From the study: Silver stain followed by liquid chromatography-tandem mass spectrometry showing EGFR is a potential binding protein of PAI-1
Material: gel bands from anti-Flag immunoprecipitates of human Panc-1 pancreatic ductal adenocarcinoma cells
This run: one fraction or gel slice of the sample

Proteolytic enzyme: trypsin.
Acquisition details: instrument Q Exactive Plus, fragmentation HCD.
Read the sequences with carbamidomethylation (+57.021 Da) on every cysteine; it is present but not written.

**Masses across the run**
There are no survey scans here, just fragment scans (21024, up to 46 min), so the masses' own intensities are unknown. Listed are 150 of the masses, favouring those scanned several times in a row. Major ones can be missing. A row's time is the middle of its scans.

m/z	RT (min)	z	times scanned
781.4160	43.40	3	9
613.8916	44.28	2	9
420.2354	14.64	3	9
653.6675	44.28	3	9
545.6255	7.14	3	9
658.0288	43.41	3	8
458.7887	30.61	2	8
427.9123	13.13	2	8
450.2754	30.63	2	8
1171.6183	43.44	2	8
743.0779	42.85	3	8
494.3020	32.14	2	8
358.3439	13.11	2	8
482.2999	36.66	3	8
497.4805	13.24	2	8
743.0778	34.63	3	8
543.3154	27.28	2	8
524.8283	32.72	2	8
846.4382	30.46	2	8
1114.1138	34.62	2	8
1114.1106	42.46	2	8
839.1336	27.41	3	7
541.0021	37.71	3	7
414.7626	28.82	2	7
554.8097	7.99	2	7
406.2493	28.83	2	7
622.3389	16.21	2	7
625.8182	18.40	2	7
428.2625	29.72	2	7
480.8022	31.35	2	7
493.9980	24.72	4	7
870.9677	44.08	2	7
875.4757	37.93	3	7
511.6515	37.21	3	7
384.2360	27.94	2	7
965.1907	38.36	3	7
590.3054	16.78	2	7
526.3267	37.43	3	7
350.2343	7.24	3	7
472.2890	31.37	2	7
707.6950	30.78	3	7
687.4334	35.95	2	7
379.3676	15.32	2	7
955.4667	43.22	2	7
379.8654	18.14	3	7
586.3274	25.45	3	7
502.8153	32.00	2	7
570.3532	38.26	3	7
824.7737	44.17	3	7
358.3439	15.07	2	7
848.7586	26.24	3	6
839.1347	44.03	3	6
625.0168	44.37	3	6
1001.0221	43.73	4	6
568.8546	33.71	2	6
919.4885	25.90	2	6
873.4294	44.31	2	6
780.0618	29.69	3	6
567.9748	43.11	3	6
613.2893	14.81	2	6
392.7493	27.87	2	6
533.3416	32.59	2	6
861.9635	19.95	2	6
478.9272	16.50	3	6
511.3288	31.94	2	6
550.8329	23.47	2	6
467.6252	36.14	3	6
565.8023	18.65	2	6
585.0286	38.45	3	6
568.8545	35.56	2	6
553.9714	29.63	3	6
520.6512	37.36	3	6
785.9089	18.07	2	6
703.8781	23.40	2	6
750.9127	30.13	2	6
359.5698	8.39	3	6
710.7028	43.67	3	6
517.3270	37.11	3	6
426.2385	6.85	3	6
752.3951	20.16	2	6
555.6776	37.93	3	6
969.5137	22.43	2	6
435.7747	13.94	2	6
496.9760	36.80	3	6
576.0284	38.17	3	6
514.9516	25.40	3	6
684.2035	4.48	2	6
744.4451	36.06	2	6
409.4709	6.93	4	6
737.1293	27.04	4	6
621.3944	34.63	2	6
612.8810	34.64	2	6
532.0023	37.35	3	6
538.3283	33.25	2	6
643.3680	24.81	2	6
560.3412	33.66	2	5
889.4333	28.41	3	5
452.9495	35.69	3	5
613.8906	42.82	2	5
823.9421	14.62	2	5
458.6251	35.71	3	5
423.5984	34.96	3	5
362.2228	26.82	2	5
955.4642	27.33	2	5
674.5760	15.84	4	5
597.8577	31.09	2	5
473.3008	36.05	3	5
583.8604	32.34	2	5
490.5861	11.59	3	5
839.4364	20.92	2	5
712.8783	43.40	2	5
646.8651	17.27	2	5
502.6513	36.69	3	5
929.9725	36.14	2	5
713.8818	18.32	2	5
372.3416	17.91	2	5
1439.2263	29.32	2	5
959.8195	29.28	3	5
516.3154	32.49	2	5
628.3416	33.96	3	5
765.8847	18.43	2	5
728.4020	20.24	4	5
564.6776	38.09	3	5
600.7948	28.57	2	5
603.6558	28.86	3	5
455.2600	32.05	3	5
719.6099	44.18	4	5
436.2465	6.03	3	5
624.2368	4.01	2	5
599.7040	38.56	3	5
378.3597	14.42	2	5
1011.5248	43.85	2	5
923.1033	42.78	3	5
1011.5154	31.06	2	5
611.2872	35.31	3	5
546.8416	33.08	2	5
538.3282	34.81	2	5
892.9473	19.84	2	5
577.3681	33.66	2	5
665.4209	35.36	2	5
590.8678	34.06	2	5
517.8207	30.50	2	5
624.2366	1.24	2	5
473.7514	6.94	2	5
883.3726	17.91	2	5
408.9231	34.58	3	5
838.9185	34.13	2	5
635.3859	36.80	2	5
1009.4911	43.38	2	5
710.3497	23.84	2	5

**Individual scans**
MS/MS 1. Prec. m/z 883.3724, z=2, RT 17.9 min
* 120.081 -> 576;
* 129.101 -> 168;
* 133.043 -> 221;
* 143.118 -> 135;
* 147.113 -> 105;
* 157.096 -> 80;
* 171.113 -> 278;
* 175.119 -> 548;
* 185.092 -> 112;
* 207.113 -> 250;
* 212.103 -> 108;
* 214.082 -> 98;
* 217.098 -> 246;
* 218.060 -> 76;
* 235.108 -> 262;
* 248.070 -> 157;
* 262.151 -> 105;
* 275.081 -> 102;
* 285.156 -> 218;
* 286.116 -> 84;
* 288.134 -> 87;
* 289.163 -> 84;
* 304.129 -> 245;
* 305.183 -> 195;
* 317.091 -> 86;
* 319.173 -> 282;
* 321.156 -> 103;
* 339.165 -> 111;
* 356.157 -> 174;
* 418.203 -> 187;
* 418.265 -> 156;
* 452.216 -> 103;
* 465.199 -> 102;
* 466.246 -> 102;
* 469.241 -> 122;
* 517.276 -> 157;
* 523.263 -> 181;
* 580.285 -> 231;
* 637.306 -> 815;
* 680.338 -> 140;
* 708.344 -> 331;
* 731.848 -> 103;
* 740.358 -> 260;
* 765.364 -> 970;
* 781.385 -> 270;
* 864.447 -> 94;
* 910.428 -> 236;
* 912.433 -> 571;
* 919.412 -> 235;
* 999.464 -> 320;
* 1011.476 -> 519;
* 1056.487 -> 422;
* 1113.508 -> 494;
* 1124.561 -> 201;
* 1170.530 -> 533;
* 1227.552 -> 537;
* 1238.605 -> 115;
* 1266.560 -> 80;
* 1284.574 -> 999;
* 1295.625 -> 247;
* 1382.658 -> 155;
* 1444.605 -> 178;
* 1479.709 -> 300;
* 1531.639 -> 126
Call: FSSCGGGGGSFGAGGGFGSR
ID confidence: 99%
Other contenders: nothing close
From: Keratin, type II cytoskeletal 1 (KRT1, P04264) (or a close relative), a common contaminant
Fragment assignments: imm. F (120.081), imm. C(cam) (133.043), y1 (175.119), a2 (207.113), b2-H2O (217.098), internal CG (218.060), b2 (235.108), internal SC (248.070), y2 (262.151), internal CGG (275.081), b3-H2O (304.129), y3 (319.173), y4 (466.246), y5 (523.263), y6 (580.285), y7 (637.306), y8 (708.344), y9 (765.364), y10 (912.433), y11 (999.464), y12 (1056.487), y13 (1113.508), y14 (1170.530), y15 (1227.552), y16-H2O (1266.560), y16 (1284.574), y17 (1444.605), y18 (1531.639)
Apparently also in the isolation window: VANPSGNLTETYVQDR, 2+, precursor 882.43. Ions: b2 (171.113), b3 (285.156), y3 (418.203), b5 (469.241), y4 (517.276), y5 (680.338), y6 (781.385), y7 (910.428), y8 (1011.476), y9 (1124.561), y10 (1238.605), y11 (1295.625), y12 (1382.658), y13 (1479.709)

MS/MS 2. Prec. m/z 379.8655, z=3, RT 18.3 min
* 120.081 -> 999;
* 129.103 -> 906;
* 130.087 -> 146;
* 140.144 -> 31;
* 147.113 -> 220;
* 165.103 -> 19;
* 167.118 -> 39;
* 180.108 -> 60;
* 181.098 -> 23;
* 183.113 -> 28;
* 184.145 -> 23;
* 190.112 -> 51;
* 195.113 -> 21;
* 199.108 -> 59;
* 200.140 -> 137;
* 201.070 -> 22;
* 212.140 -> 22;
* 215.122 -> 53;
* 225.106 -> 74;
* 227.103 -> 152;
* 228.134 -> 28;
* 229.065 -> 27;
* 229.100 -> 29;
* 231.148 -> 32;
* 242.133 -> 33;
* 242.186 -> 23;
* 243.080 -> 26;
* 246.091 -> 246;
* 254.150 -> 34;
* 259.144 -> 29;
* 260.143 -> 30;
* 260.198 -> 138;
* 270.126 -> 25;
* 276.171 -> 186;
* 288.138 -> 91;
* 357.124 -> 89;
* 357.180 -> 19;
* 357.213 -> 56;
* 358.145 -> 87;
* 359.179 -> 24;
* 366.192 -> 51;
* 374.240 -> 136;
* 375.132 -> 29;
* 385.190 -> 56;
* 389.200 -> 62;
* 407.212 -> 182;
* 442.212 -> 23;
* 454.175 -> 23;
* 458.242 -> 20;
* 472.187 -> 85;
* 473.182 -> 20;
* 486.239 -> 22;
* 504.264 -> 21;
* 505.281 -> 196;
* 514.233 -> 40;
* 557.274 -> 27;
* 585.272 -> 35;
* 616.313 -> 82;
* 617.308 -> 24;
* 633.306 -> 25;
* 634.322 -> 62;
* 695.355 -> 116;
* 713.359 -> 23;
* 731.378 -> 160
Call: FKMPEMNIK
ID confidence: 99%
Other contenders: nothing close
From: Neuroblast differentiation-associated protein AHNAK (AHNAK, Q09666)
Fragment assignments: imm. F (120.081), y1-H2O (129.103), y1-NH3 (130.087), y1 (147.113), internal PE-CO (199.108), internal NI-CO (200.140), internal PE (227.103), internal NI (228.134), internal MP (229.100), y2-H2O (242.186), internal MN (246.091), b2-NH3 (259.144), internal KM (260.143), y2 (260.198), b2 (276.171), internal EMN-H2O (357.124), y3-NH3 (357.213), internal MPE (358.145), y6^2 (366.192), y3 (374.240), internal EMN (375.132), b3-H2O (389.200), b3 (407.212), internal PEMN (472.187), internal KMPE (486.239), b4 (504.264), y4 (505.281), internal PEMNI (585.272), y5-H2O (616.313), b5 (633.306), y5 (634.322), y6-H2O (713.359), y6 (731.378)

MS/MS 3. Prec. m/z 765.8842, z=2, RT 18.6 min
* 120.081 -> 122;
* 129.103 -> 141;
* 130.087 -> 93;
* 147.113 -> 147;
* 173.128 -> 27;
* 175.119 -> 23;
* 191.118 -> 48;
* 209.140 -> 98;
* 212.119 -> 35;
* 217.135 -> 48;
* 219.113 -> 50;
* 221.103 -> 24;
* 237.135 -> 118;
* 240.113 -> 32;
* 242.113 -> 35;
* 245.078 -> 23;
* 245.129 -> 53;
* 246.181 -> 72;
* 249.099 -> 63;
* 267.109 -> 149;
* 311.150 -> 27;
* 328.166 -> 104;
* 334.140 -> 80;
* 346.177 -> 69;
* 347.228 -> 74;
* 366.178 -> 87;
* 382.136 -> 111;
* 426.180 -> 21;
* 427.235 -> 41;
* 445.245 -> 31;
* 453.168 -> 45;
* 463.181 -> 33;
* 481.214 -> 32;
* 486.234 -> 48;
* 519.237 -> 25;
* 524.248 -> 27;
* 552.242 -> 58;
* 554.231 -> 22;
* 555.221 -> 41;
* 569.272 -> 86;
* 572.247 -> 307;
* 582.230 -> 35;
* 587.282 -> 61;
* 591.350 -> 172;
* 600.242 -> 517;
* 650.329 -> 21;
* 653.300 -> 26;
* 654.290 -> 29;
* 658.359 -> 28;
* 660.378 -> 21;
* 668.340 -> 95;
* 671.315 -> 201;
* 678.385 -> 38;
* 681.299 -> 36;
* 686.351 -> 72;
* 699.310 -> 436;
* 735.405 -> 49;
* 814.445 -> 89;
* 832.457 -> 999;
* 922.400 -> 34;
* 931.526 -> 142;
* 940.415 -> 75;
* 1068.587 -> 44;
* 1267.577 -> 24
Call: FADEHVPGSPFTVK
ID confidence: 99%
Other contenders: nothing close
From: Filamin-B (FLNB, O75369)
Fragment assignments: imm. F (120.081), y1-H2O (129.103), y1-NH3 (130.087), y1 (147.113), a2 (191.118), internal HV-CO (209.140), internal PF-CO (217.135), b2 (219.113), internal HV (237.135), internal PGS (242.113), internal DE (245.078), internal PF (245.129), y2 (246.181), internal EH-H2O (249.099), internal EH (267.109), internal PFT-H2O (328.166), b3 (334.140), internal PFT (346.177), y3 (347.228), internal EHV (366.178), internal DEH (382.136), internal PFTV (445.245), b4 (463.181), internal PGSPF (486.234), b10^2 (519.237), a5 (572.247), b5-H2O (582.230), internal PGSPFT (587.282), y5 (591.350), b5 (600.242), y6-H2O (660.378), a6 (671.315), y6 (678.385), b6-H2O (681.299), b6 (699.310), y7 (735.405), y8-H2O (814.445), y8 (832.457), b9-H2O (922.400), y9 (931.526), b9 (940.415), y10 (1068.587), b12-H2O (1267.577)

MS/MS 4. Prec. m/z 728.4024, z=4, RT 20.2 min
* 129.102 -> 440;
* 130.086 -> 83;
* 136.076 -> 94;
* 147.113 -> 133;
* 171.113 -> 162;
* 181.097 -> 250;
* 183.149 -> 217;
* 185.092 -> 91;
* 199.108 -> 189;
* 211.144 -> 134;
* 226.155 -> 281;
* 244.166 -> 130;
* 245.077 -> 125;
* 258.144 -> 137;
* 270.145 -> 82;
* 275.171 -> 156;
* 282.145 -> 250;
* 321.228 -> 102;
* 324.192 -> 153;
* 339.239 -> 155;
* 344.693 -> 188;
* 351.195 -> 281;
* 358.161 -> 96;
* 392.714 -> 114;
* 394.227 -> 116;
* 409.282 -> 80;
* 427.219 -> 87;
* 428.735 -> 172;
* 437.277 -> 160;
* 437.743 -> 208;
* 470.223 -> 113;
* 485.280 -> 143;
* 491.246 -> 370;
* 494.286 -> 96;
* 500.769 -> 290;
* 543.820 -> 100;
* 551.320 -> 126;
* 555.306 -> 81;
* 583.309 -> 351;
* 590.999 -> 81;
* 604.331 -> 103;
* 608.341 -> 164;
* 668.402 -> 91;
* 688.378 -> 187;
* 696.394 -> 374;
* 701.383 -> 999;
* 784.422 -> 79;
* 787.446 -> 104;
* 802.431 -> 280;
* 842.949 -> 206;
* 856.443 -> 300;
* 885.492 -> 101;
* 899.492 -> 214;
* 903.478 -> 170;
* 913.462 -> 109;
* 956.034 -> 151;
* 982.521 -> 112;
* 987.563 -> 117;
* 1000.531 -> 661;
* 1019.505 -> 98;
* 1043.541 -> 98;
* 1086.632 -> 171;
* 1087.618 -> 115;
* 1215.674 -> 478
Call: KPLPDHVSIVEPKDEILPTTPISEQK
ID confidence: 99%
Other contenders: nothing close
From: Small ribosomal subunit protein uS3 (RPS3, P23396)
Fragment assignments: y1-H2O (129.102), y1-NH3 (130.086), y1 (147.113), internal PT-CO (171.113), internal PT-H2O (181.097), internal PL-CO (183.149), internal PT (199.108), internal PL (211.144), b2 (226.155), internal DE (245.077), y2-NH3 (258.144), y2 (275.171), b3-H2O (321.228), b3 (339.239), b6^2 (344.693), y6^2 (351.195), internal DEI (358.161), y7-H2O^2 (392.714), b7^2 (394.227), internal PISE (427.219), b8-H2O^2 (428.735), b8^2 (437.743), internal EPKD (470.223), b9-H2O^2 (485.280), y4 (491.246), b9^2 (494.286), y9^2 (500.769), b10^2 (543.820), b5 (551.320), internal PKDEI (583.309), y5 (604.331), b11^2 (608.341), b6 (688.378), internal PKDEIL (696.394), y6 (701.383), y7-H2O (784.422), b7 (787.446), y7 (802.431), b15^2 (842.949), b16^2 (899.492), y8 (903.478), b17^2 (956.034), y9-H2O (982.521), b9 (987.563), y9 (1000.531), b10 (1086.632), b11 (1215.674)

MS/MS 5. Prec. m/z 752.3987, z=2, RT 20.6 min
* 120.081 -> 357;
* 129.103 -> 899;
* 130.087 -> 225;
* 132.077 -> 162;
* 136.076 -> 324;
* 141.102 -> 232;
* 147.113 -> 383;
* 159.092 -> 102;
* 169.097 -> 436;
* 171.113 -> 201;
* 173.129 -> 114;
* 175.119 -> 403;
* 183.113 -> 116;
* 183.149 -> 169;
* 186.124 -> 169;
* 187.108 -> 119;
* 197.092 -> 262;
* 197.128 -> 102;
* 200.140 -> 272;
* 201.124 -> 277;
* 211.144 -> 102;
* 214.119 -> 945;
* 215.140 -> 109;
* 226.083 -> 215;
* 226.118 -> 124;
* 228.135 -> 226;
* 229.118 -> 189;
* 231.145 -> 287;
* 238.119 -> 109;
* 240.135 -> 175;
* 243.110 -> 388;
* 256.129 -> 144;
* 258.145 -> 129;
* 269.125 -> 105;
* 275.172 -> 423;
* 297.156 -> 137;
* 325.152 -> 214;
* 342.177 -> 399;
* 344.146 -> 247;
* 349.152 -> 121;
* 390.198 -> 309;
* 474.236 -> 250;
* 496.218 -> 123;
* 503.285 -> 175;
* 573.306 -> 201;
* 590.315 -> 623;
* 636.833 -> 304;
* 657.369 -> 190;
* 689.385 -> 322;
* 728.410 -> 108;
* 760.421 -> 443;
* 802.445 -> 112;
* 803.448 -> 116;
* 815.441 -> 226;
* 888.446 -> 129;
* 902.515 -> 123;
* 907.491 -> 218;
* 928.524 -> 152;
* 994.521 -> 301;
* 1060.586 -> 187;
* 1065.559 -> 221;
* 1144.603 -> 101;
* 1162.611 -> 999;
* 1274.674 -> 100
Call: VNQPASFAVSLN(deam)GAK
ID confidence: 99%
Other contenders: nothing close
From: Filamin-A (FLNA, P21333)
Fragment assignments: imm. F (120.081), y1-H2O (129.103), y1-NH3 (130.087), internal PA-CO (141.102), y1 (147.113), internal PA (169.097), internal AV (171.113), a2 (186.124), internal VS (187.108), b2-NH3 (197.092), y2-H2O (200.140), y2-NH3 (201.124), b2 (214.119), internal QP (226.118), internal LN(deam) (229.118), internal PAS-H2O (238.119), internal NQ (243.110), internal PAS (256.129), y3-NH3 (258.145), y3 (275.172), internal QPA (297.156), b3-NH3 (325.152), b3 (342.177), y4 (390.198), internal PASFA (474.236), y5 (503.285), internal PASFAV (573.306), y6 (590.315), y13-H2O^2 (636.833), y7 (689.385), y8 (760.421), y9 (907.491), y10 (994.521), y11 (1065.559), y12-H2O (1144.603), y12 (1162.611)

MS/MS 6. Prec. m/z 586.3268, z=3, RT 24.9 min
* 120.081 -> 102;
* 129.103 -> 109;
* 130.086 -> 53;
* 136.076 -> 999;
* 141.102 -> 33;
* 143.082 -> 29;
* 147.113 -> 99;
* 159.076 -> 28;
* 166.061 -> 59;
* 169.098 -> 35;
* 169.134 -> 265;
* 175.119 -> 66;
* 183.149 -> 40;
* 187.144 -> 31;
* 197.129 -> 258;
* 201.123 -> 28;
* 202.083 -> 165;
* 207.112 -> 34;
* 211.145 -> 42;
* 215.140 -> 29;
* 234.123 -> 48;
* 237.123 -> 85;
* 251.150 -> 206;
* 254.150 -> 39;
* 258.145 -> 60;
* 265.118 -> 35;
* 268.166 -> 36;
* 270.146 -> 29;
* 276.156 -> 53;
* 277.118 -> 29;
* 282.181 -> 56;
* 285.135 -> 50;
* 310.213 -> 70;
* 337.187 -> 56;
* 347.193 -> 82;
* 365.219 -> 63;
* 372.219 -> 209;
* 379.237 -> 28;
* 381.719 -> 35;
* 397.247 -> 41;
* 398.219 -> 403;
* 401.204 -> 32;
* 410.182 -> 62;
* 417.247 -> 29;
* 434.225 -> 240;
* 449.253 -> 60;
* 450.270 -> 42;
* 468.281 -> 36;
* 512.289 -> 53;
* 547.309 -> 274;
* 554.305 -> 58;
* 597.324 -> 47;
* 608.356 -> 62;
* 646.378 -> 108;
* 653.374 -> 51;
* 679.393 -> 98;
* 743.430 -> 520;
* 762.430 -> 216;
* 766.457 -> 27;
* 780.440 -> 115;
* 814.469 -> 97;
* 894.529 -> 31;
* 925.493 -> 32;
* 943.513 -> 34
Call: IHFPLATYAPVISAEK
ID confidence: 99%
Other contenders: nothing close
From: Tubulin alpha-1A chain (TUBA1A, Q71U36) (or a close relative)
Fragment assignments: imm. F (120.081), y1-H2O (129.103), y1-NH3 (130.086), imm. Y (136.076), internal AP-CO (141.102), y1 (147.113), internal SA (159.076), internal AP (169.098), internal PV-CO (169.134), internal PL-CO (183.149), internal PV (197.129), internal IS (201.123), internal PL (211.145), internal TY-CO (237.123), b2 (251.150), y2-H2O (258.145), internal TY (265.118), internal APV (268.166), y2 (276.156), internal PLA (282.181), internal HF (285.135), internal PVI (310.213), y3 (347.193), y7^2 (372.219), b7-H2O^2 (381.719), internal PVIS (397.247), b3 (398.219), internal ISAE (401.204), y4 (434.225), internal PVISA (468.281), y5 (547.309), internal PVISAE (597.324), b5 (608.356), y6 (646.378), b12-H2O^2 (653.374), b6 (679.393), y7 (743.430), b7-H2O (762.430), b7 (780.440), y8 (814.469), b8-H2O (925.493), b8 (943.513)

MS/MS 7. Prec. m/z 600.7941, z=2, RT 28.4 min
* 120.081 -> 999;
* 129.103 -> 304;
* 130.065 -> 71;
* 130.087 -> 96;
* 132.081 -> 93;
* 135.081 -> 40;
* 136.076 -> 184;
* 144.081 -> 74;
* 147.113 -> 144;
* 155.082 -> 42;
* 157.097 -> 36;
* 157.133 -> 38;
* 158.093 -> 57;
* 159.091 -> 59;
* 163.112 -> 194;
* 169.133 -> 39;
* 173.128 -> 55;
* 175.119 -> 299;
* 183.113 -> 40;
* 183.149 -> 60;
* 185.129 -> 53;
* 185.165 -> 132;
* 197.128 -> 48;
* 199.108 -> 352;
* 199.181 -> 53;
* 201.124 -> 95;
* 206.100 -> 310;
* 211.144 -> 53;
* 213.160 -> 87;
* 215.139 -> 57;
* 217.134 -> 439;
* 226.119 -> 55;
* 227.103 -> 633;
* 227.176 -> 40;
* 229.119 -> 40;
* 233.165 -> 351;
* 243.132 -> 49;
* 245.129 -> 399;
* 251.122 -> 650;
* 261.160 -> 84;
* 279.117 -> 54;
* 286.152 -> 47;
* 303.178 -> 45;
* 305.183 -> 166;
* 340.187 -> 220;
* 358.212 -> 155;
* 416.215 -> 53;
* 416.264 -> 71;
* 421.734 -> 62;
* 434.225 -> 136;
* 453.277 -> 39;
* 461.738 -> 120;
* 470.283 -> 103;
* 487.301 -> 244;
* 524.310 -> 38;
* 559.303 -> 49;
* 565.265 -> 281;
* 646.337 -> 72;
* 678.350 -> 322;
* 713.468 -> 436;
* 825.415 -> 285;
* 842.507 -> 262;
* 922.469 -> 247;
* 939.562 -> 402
Call: MFPFIMEGTK
ID confidence: 99%
Other contenders: nothing close
From: Cytoskeleton-associated protein 5 (CKAP5, Q14008)
Fragment assignments: imm. F (120.081), y1-H2O (129.103), y1-NH3 (130.087), y1 (147.113), a2 (251.122), b2 (279.117), y3 (305.183), y4-H2O (416.215), y4 (434.225), y8^2 (461.738), y5 (565.265), y6 (678.350), y7 (825.415), y8 (922.469)
Apparently also in the isolation window: FLPEILALQR, 2+, precursor 600.36. Ions: y1 (175.119), b2 (261.160), y2 (303.178), b3 (358.212), y3 (416.264), y4 (487.301), y6 (713.468), y7 (842.507), y8 (939.562)

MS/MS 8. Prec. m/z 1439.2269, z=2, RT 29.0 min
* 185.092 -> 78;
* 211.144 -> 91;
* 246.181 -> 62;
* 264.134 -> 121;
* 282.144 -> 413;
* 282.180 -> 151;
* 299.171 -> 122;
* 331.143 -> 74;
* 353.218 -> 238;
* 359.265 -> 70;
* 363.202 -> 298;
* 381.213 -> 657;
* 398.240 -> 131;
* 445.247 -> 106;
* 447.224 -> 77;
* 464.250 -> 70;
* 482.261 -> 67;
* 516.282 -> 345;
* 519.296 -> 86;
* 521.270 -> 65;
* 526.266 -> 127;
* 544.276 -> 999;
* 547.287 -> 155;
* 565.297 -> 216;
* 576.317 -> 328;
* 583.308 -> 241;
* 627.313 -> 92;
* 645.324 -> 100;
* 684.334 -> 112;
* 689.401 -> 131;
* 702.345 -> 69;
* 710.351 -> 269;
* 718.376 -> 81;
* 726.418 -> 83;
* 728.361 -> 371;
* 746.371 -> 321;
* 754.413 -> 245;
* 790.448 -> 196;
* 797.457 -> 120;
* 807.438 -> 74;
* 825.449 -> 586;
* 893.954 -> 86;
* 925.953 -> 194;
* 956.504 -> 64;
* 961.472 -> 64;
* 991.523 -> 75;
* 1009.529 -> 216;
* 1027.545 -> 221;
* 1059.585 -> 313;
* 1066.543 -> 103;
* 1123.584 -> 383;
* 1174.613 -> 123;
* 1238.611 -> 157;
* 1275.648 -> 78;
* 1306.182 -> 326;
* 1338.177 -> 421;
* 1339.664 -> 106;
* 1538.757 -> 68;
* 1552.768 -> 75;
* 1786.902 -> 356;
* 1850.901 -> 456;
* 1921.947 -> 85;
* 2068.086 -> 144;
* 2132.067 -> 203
Call: TTPPSVYPLAPGSAAQTN(deam)SM(ox)VTLGCLVK
ID confidence: 99%
Other contenders: nothing close
Fragment assignments: b2-H2O (185.092), internal PL (211.144), y2 (246.181), b3-H2O (282.144), internal PLA (282.180), internal LGC (331.143), y3 (359.265), internal PPSV (381.213), internal YPLA (445.247), internal PSVY (447.224), y4 (519.296), internal PPSVY (544.276), b6-H2O (565.297), y5 (576.317), b6 (583.308), y6 (689.401), a7 (718.376), b7-H2O (728.361), b7 (746.371), y7 (790.448), y18-CH4SO^2 (893.954), y18^2 (925.953), b9 (956.504), y19^2 (961.472), b10-H2O (1009.529), b10 (1027.545), y10-CH4SO (1059.585), y21^2 (1066.543), y10 (1123.584), y11-CH4SO (1174.613), y11 (1238.611), y26-CH4SO^2 (1306.182), y26^2 (1338.177), y18-CH4SO (1786.902), y18 (1850.901), y19 (1921.947), y21 (2132.067)

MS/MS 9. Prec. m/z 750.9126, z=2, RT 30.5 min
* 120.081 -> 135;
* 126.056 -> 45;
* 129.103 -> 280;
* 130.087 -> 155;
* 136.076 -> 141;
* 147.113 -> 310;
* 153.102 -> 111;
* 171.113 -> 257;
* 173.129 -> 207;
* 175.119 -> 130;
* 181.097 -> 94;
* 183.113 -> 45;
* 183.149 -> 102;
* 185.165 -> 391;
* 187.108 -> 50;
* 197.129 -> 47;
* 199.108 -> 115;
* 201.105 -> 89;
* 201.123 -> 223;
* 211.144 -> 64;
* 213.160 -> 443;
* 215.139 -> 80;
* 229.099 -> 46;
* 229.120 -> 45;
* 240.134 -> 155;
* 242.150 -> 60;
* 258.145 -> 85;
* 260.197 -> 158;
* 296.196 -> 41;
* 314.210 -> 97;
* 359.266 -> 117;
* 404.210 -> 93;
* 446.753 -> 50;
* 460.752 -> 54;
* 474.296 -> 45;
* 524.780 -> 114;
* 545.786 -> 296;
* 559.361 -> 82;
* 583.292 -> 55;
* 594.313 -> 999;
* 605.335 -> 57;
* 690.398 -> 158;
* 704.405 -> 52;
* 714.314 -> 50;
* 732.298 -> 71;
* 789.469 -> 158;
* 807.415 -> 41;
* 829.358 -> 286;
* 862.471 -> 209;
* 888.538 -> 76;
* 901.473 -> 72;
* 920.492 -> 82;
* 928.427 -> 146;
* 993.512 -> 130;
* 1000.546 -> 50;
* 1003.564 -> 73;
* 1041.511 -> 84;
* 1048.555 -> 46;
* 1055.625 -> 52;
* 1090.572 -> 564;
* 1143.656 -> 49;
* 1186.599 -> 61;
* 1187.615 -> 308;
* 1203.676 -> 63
Call: VLTPPMGTVMDVLK
ID confidence: 99%
Other contenders: nothing close
From: Transforming growth factor-beta-induced protein ig-h3 (TGFBI, Q15582)
Fragment assignments: y1-H2O (129.103), y1-NH3 (130.087), y1 (147.113), internal TP-CO (171.113), internal TV-CO (173.129), internal TP-H2O (181.097), internal TV-H2O (183.113), a2 (185.165), internal LT-H2O (197.129), internal TP (199.108), internal PM-CO (201.105), internal TV (201.123), b2 (213.160), internal LT (215.139), internal PM (229.099), internal GTV-H2O (240.134), internal GTV (258.145), y2 (260.197), b3-H2O (296.196), b3 (314.210), y3 (359.266), y4 (474.296), y10^2 (545.786), internal PPMGTV (583.292), y11^2 (594.313), y5 (605.335), y6 (704.405), y8 (862.471), y9 (993.512), y10 (1090.572), y11 (1187.615)

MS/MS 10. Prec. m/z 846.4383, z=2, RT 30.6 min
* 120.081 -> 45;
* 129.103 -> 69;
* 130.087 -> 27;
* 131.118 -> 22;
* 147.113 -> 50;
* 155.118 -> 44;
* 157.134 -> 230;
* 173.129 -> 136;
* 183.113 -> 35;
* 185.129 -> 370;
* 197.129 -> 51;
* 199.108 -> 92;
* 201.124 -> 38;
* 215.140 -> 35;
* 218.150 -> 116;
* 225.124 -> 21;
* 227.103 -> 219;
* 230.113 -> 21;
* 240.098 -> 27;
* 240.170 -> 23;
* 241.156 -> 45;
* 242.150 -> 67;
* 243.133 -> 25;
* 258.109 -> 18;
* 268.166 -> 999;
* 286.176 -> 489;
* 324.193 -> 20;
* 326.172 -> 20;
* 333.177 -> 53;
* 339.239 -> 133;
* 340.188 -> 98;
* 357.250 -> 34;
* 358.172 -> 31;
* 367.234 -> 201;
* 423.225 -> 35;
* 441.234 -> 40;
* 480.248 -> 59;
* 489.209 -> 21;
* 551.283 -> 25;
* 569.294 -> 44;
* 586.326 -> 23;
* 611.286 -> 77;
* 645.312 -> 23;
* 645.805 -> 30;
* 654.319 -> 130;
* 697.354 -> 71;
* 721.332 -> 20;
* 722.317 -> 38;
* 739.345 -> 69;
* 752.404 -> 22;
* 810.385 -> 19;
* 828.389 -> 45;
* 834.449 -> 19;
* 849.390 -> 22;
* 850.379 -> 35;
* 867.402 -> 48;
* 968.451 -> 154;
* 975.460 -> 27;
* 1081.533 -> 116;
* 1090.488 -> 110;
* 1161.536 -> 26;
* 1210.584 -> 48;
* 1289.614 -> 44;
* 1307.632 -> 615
Call: ALTVPELTQQMFDAK
ID confidence: 99%
Other contenders: nothing close
From: Tubulin beta-4B chain (TUBB4B, P68371) (or a close relative)
Fragment assignments: imm. F (120.081), y1-H2O (129.103), y1-NH3 (130.087), y1 (147.113), a2 (157.134), b2 (185.129), internal VP (197.129), internal PE-CO (199.108), y2-NH3 (201.124), internal LT (215.140), y2 (218.150), internal EL-H2O (225.124), internal PE (227.103), internal TQ (230.113), internal EL (243.133), b3-H2O (268.166), b3 (286.176), internal VPE (326.172), y3 (333.177), internal PEL (340.188), internal TQQ (358.172), b4-H2O (367.234), internal PELT (441.234), y4 (480.248), internal PELTQ (569.294), y5 (611.286), y11-H2O^2 (645.312), y11-NH3^2 (645.805), y11^2 (654.319), internal PELTQQ (697.354), y6-H2O (721.332), y6-NH3 (722.317), y6 (739.345), y7-H2O (849.390), y7-NH3 (850.379), y7 (867.402), y8 (968.451), y9 (1081.533), y10 (1210.584), y11-H2O (1289.614), y11 (1307.632)

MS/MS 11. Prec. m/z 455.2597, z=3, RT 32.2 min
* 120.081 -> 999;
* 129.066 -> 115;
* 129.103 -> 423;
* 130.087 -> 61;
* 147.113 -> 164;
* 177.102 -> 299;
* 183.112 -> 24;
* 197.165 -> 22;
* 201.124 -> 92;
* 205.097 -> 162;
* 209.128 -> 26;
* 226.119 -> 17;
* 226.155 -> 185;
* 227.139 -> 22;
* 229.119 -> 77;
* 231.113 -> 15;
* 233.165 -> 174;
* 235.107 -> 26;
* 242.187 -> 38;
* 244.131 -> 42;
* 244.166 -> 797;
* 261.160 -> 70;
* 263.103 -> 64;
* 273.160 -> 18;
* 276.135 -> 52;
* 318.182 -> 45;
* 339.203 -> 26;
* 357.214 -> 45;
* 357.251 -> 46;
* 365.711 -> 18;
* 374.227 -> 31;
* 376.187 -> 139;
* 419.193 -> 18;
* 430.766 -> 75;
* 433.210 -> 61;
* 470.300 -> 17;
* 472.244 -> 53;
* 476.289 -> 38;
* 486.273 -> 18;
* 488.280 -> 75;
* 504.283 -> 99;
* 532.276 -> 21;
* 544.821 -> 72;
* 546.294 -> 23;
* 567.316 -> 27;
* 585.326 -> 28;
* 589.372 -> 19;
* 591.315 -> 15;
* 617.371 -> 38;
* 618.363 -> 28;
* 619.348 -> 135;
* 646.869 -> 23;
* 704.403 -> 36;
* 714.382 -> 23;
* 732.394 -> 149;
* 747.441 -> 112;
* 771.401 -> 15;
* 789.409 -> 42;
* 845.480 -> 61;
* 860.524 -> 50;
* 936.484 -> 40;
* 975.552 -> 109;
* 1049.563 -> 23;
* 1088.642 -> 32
Call: AGFLDLKDFLPK
ID confidence: 99%
Other contenders: nothing close
From: Talin-1 (TLN1, Q9Y490)
Fragment assignments: imm. F (120.081), b2 (129.066), y1-H2O (129.103), y1-NH3 (130.087), y1 (147.113), internal GF-CO (177.102), internal LD-CO (201.124), internal GF (205.097), y2-H2O (226.155), y2-NH3 (227.139), internal LD (229.119), internal FL-CO (233.165), internal DF-CO (235.107), internal LK (242.187), internal KD (244.131), y2 (244.166), internal FL (261.160), internal DF (263.103), b3 (276.135), internal GFL (318.182), internal DLK (357.214), y3 (357.251), y6-NH3^2 (365.711), y6^2 (374.227), internal FLD (376.187), y7^2 (430.766), internal GFLD (433.210), internal LDLK (470.300), internal DLKD (472.244), y8^2 (488.280), internal LKDF (504.283), y9^2 (544.821), y5 (619.348), y11^2 (646.869), y6 (747.441), y7 (860.524), y8 (975.552), y9 (1088.642)

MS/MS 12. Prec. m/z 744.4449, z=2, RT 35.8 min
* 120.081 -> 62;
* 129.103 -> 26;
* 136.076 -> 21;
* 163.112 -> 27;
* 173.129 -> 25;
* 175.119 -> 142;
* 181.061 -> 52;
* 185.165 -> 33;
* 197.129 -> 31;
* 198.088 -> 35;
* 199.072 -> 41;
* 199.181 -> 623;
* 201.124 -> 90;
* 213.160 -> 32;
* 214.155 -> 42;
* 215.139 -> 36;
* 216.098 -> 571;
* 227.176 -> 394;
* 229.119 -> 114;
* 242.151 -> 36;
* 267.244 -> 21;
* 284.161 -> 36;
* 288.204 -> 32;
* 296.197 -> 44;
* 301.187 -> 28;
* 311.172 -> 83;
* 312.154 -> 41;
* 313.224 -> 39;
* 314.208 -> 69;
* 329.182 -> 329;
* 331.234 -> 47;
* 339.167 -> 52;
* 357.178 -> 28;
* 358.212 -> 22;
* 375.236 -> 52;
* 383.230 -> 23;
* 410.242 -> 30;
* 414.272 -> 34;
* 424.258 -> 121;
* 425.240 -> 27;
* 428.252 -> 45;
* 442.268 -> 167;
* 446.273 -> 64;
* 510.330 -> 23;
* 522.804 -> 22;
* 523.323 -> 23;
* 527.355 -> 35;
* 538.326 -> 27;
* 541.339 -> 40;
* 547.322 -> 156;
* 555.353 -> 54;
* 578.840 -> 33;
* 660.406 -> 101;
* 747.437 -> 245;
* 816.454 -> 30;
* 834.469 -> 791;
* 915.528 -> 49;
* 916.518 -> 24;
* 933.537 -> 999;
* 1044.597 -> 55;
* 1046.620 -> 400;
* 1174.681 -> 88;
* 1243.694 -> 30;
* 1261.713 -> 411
Call: LISQIVSSITASLR
ID confidence: 99%
Other contenders: nothing close
From: Tubulin alpha-1B chain (TUBA1B, P68363) (or a close relative)
Fragment assignments: internal IS-CO (173.129), y1 (175.119), internal IV-CO (185.165), internal IT-H2O (197.129), internal SQ-H2O (198.088), a2 (199.181), internal IS (201.124), internal IV (213.160), internal QI-CO (214.155), internal IT (215.139), internal SQ (216.098), b2 (227.176), internal QI (242.151), y2 (288.204), b3-H2O (296.197), internal ISQ-H2O (311.172), b3 (314.208), internal ISQ (329.182), y3-NH3 (358.212), y3 (375.236), a4 (414.272), b4-H2O (424.258), b4-NH3 (425.240), internal SQIV (428.252), b4 (442.268), y4 (446.273), a5 (527.355), b5-NH3 (538.326), y5 (547.322), b5 (555.353), y11-H2O^2 (578.840), y6 (660.406), y7 (747.437), y8-H2O (816.454), y8 (834.469), y9-H2O (915.528), y9-NH3 (916.518), y9 (933.537), y10 (1046.620), y11 (1174.681), y12-H2O (1243.694), y12 (1261.713)

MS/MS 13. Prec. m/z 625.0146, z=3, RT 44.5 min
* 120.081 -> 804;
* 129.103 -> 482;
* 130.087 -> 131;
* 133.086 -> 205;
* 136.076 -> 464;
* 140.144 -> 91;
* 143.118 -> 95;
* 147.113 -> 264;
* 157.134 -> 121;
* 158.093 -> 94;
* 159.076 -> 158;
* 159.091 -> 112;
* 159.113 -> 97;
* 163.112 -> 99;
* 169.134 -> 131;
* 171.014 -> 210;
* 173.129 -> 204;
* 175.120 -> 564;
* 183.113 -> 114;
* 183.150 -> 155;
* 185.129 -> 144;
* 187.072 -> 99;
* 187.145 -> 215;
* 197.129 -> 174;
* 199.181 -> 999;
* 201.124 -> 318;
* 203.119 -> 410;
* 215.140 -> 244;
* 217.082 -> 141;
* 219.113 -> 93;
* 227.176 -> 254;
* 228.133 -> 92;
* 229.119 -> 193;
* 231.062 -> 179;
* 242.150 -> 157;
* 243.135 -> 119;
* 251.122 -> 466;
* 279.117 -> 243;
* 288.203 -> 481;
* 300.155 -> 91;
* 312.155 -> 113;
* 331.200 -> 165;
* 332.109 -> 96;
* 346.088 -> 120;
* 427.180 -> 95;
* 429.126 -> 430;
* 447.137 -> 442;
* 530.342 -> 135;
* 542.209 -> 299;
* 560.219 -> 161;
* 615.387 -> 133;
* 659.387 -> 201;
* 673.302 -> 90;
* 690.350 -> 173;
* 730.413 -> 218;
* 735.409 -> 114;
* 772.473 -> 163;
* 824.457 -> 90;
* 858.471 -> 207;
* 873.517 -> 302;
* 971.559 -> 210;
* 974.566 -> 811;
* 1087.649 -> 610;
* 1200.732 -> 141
Call: ILDDDTIITTLENLKR
ID confidence: 99%
Other contenders: nothing close
From: Cytoplasmic dynein 1 heavy chain 1 (DYNC1H1, Q14204)
Fragment assignments: y1-NH3 (158.093), y1 (175.120), a2 (199.181), b2 (227.176), internal DDT (332.109), internal DDD (346.088), internal DDDT (447.137), y4 (530.342), y5 (659.387), b6 (673.302), y6 (772.473), y7 (873.517), y8 (974.566), y9 (1087.649), y10 (1200.732)

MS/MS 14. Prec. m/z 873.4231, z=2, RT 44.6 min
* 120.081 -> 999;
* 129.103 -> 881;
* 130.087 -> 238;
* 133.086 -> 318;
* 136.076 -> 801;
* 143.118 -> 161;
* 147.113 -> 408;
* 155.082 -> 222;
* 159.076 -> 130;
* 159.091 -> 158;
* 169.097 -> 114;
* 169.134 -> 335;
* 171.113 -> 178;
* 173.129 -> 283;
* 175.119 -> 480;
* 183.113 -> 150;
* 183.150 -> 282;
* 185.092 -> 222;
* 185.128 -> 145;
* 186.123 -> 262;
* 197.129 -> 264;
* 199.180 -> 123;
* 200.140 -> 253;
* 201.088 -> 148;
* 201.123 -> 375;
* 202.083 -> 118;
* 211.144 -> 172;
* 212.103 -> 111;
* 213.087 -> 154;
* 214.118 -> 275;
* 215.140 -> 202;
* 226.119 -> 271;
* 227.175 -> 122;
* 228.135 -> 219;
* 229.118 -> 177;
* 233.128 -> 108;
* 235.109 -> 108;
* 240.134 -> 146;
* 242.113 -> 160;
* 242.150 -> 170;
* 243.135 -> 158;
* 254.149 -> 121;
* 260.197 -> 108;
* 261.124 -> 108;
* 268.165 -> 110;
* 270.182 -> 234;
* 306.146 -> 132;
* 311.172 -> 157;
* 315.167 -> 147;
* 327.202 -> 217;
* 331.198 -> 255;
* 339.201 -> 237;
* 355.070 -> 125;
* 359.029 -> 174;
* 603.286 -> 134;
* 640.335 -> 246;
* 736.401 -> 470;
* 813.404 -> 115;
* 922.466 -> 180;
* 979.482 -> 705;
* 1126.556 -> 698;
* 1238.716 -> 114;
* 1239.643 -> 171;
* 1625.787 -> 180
Call: SAFSNLFGGEPLSYTR
ID confidence: 90%
Other contenders: nothing close
From: Transferrin receptor protein 1 (TFRC, P02786)
Fragment assignments: imm. F (120.081), imm. Y (136.076), b2 (159.076), y1 (175.119), b3 (306.146), internal SNL (315.167), y6 (736.401), y8 (922.466), y9 (979.482), y10 (1126.556), y11 (1239.643)

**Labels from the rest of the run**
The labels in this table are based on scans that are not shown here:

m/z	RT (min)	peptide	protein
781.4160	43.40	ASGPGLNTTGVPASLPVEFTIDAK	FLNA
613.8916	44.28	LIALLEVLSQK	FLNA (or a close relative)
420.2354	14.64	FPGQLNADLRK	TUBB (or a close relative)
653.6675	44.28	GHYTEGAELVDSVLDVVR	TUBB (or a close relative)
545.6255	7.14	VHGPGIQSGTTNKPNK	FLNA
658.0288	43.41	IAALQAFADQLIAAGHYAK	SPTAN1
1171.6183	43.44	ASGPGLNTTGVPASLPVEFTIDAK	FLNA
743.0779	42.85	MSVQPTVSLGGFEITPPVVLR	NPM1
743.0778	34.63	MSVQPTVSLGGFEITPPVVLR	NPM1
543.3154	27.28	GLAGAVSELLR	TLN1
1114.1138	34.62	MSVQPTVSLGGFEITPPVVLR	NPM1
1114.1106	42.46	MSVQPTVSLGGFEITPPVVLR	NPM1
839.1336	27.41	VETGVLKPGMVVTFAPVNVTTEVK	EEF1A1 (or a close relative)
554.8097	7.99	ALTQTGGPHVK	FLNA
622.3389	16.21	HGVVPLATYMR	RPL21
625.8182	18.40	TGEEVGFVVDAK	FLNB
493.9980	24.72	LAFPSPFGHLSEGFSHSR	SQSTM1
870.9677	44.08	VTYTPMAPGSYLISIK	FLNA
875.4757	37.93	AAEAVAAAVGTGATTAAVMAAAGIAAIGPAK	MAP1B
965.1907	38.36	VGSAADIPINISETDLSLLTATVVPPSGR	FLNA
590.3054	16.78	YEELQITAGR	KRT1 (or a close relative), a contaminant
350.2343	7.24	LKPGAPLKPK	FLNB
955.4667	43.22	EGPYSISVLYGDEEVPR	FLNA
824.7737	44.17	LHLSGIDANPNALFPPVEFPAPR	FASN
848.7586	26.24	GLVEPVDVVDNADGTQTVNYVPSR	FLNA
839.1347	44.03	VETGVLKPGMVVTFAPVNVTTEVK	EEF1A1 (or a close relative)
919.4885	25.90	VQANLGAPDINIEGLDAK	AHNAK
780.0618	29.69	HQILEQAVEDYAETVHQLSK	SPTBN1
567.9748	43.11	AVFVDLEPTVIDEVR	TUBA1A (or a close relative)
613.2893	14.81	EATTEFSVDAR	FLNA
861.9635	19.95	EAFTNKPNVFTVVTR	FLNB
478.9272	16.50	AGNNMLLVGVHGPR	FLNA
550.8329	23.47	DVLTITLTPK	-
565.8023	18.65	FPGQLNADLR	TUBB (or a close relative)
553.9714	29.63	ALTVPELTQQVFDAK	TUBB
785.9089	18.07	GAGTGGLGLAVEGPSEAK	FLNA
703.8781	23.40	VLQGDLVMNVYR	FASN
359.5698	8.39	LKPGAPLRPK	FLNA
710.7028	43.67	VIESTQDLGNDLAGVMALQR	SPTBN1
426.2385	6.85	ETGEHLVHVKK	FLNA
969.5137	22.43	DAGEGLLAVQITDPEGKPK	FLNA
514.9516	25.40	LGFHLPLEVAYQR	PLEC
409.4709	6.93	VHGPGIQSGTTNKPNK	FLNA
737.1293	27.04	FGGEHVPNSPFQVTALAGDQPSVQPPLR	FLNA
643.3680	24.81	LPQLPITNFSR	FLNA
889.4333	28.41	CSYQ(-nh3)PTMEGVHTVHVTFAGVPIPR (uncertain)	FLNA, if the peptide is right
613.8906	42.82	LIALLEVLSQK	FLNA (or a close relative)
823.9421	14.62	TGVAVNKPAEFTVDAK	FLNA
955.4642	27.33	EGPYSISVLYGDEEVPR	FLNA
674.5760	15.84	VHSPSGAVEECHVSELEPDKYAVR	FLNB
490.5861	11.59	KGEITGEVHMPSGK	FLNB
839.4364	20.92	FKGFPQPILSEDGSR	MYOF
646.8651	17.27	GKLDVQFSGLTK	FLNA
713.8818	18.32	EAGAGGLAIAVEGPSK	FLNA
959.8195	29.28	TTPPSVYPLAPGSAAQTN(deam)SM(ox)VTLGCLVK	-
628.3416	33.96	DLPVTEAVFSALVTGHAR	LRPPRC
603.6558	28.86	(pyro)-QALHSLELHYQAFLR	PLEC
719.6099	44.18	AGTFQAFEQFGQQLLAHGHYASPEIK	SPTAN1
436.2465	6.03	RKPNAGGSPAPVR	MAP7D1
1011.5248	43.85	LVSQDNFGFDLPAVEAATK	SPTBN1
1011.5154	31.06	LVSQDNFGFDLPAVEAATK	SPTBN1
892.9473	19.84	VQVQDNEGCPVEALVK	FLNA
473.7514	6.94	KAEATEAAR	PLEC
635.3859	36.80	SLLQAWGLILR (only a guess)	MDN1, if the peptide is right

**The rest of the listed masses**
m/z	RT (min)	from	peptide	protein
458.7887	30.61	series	likely an ethoxylated polymer, one of a series with steps of C2H4O	-
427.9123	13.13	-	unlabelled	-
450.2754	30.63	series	likely an ethoxylated polymer, one of a series with steps of C2H4O	-
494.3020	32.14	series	likely an ethoxylated polymer, one of a series with steps of C2H4O	-
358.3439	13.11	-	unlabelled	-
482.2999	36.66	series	likely an ethoxylated polymer, one of a series with steps of C2H4O	-
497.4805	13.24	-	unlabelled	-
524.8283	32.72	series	likely an ethoxylated polymer, one of a series with steps of C2H4O	-
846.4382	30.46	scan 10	ALTVPELTQQMFDAK	TUBB4B (or a close relative)
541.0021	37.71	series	likely an ethoxylated polymer, one of a series with steps of C2H4O	-
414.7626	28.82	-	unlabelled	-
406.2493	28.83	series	likely an ethoxylated polymer, one of a series with steps of C2H4O	-
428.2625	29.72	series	likely an ethoxylated polymer, one of a series with steps of C2H4O	-
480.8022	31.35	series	likely an ethoxylated polymer, one of a series with steps of C2H4O	-
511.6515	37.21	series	likely an ethoxylated polymer, one of a series with steps of C2H4O	-
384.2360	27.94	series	likely an ethoxylated polymer, one of a series with steps of C2H4O	-
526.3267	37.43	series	likely an ethoxylated polymer, one of a series with steps of C2H4O	-
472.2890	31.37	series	likely an ethoxylated polymer, one of a series with steps of C2H4O	-
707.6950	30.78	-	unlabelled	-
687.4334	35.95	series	likely an ethoxylated polymer, one of a series with steps of C2H4O	-
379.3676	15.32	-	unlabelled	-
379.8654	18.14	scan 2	FKMPEMNIK	AHNAK
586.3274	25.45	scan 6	IHFPLATYAPVISAEK	TUBA1A (or a close relative)
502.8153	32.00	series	likely an ethoxylated polymer, one of a series with steps of C2H4O	-
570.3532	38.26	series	likely an ethoxylated polymer, one of a series with steps of C2H4O	-
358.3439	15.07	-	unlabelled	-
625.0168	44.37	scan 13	ILDDDTIITTLENLKR	DYNC1H1
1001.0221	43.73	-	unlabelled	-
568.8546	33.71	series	likely an ethoxylated polymer, one of a series with steps of C2H4O	-
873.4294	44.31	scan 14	SAFSNLFGGEPLSYTR	TFRC
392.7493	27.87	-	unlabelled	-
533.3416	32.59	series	likely an ethoxylated polymer, one of a series with steps of C2H4O	-
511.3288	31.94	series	likely an ethoxylated polymer, one of a series with steps of C2H4O	-
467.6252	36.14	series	likely an ethoxylated polymer, one of a series with steps of C2H4O	-
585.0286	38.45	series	likely an ethoxylated polymer, one of a series with steps of C2H4O	-
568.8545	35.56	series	likely an ethoxylated polymer, one of a series with steps of C2H4O	-
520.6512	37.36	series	likely an ethoxylated polymer, one of a series with steps of C2H4O	-
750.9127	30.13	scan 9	VLTPPMGTVMDVLK	TGFBI
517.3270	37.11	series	likely an ethoxylated polymer, one of a series with steps of C2H4O	-
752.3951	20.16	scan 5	VNQPASFAVSLN(deam)GAK	FLNA
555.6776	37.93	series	likely an ethoxylated polymer, one of a series with steps of C2H4O	-
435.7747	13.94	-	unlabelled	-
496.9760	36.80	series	likely an ethoxylated polymer, one of a series with steps of C2H4O	-
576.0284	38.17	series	likely an ethoxylated polymer, one of a series with steps of C2H4O	-
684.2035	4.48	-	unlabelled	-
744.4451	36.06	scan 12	LISQIVSSITASLR	TUBA1B (or a close relative)
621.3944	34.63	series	likely an ethoxylated polymer, one of a series with steps of C2H4O	-
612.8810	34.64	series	likely an ethoxylated polymer, one of a series with steps of C2H4O	-
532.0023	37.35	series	likely an ethoxylated polymer, one of a series with steps of C2H4O	-
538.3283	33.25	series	likely an ethoxylated polymer, one of a series with steps of C2H4O	-
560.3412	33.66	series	likely an ethoxylated polymer, one of a series with steps of C2H4O	-
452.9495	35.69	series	likely an ethoxylated polymer, one of a series with steps of C2H4O	-
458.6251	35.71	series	likely an ethoxylated polymer, one of a series with steps of C2H4O	-
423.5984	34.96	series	likely an ethoxylated polymer, one of a series with steps of C2H4O	-
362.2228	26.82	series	likely an ethoxylated polymer, one of a series with steps of C2H4O	-
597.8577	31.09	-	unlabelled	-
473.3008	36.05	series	likely an ethoxylated polymer, one of a series with steps of C2H4O	-
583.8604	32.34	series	likely an ethoxylated polymer, one of a series with steps of C2H4O	-
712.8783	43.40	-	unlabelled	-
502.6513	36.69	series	likely an ethoxylated polymer, one of a series with steps of C2H4O	-
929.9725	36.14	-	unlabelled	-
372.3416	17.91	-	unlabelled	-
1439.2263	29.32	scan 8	TTPPSVYPLAPGSAAQTN(deam)SM(ox)VTLGCLVK	-
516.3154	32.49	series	likely an ethoxylated polymer, one of a series with steps of C2H4O	-
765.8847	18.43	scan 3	FADEHVPGSPFTVK	FLNB
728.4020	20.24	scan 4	KPLPDHVSIVEPKDEILPTTPISEQK	RPS3
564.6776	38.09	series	likely an ethoxylated polymer, one of a series with steps of C2H4O	-
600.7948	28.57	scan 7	MFPFIMEGTK	CKAP5
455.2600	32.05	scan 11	AGFLDLKDFLPK	TLN1
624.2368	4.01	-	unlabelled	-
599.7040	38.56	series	likely an ethoxylated polymer, one of a series with steps of C2H4O	-
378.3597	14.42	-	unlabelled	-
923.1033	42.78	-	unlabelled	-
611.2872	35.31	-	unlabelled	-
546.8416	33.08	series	likely an ethoxylated polymer, one of a series with steps of C2H4O	-
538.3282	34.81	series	likely an ethoxylated polymer, one of a series with steps of C2H4O	-
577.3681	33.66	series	likely an ethoxylated polymer, one of a series with steps of C2H4O	-
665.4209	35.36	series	likely an ethoxylated polymer, one of a series with steps of C2H4O	-
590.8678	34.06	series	likely an ethoxylated polymer, one of a series with steps of C2H4O	-
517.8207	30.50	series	likely an ethoxylated polymer, one of a series with steps of C2H4O	-
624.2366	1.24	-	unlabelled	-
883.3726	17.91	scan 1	FSSCGGGGGSFGAGGGFGSR	KRT1 (or a close relative), a contaminant
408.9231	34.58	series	likely an ethoxylated polymer, one of a series with steps of C2H4O	-
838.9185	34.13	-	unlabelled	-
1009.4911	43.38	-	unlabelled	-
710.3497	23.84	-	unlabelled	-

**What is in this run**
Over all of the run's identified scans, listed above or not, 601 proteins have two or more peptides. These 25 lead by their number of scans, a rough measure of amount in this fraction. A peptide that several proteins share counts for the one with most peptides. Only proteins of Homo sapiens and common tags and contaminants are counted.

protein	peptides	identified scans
Filamin-A (FLNA, P21333)	218	1054
Filamin-B (FLNB, O75369)	157	570
Neuroblast differentiation-associated protein AHNAK (AHNAK, Q09666)	224	515
Myosin-9 (MYH9, P35579)	140	496
Spectrin alpha chain, non-erythrocytic 1 (SPTAN1, Q13813)	171	464
Spectrin beta chain, non-erythrocytic 1 (SPTBN1, Q01082)	141	437
Fatty acid synthase (FASN, P49327)	135	404
Cytoplasmic dynein 1 heavy chain 1 (DYNC1H1, Q14204)	179	390
Plectin (PLEC, Q15149)	191	357
Talin-1 (TLN1, Q9Y490)	101	249
DNA-dependent protein kinase catalytic subunit (PRKDC, P78527)	126	228
Tubulin beta chain (TUBB, P07437)	37	217
Keratin, type II cytoskeletal 1 (KRT1, P04264), a common contaminant	44	175
Nucleophosmin (NPM1, P06748)	21	169
Myoferlin (MYOF, Q9NZM1)	81	168
Microtubule-associated protein 1B (MAP1B, P46821)	56	161
Ras GTPase-activating-like protein IQGAP1 (IQGAP1, P46940)	67	149
Tubulin alpha-1A chain (TUBA1A, Q71U36) (or a close relative)	25	145
Stalled ribosome sensor GCN1 (GCN1, Q92616)	78	141
ADP/ATP translocase 2 (SLC25A5, P05141)	28	130
U5 small nuclear ribonucleoprotein 200 kDa helicase (SNRNP200, O75643)	66	129
Cytoskeleton-associated protein 5 (CKAP5, Q14008)	67	118
Elongation factor 1-alpha 1 (EEF1A1, P68104) (or a close relative)	29	108
Clathrin heavy chain 1 (CLTC, Q00610)	48	104
Kinectin (KTN1, Q86UP2)	58	102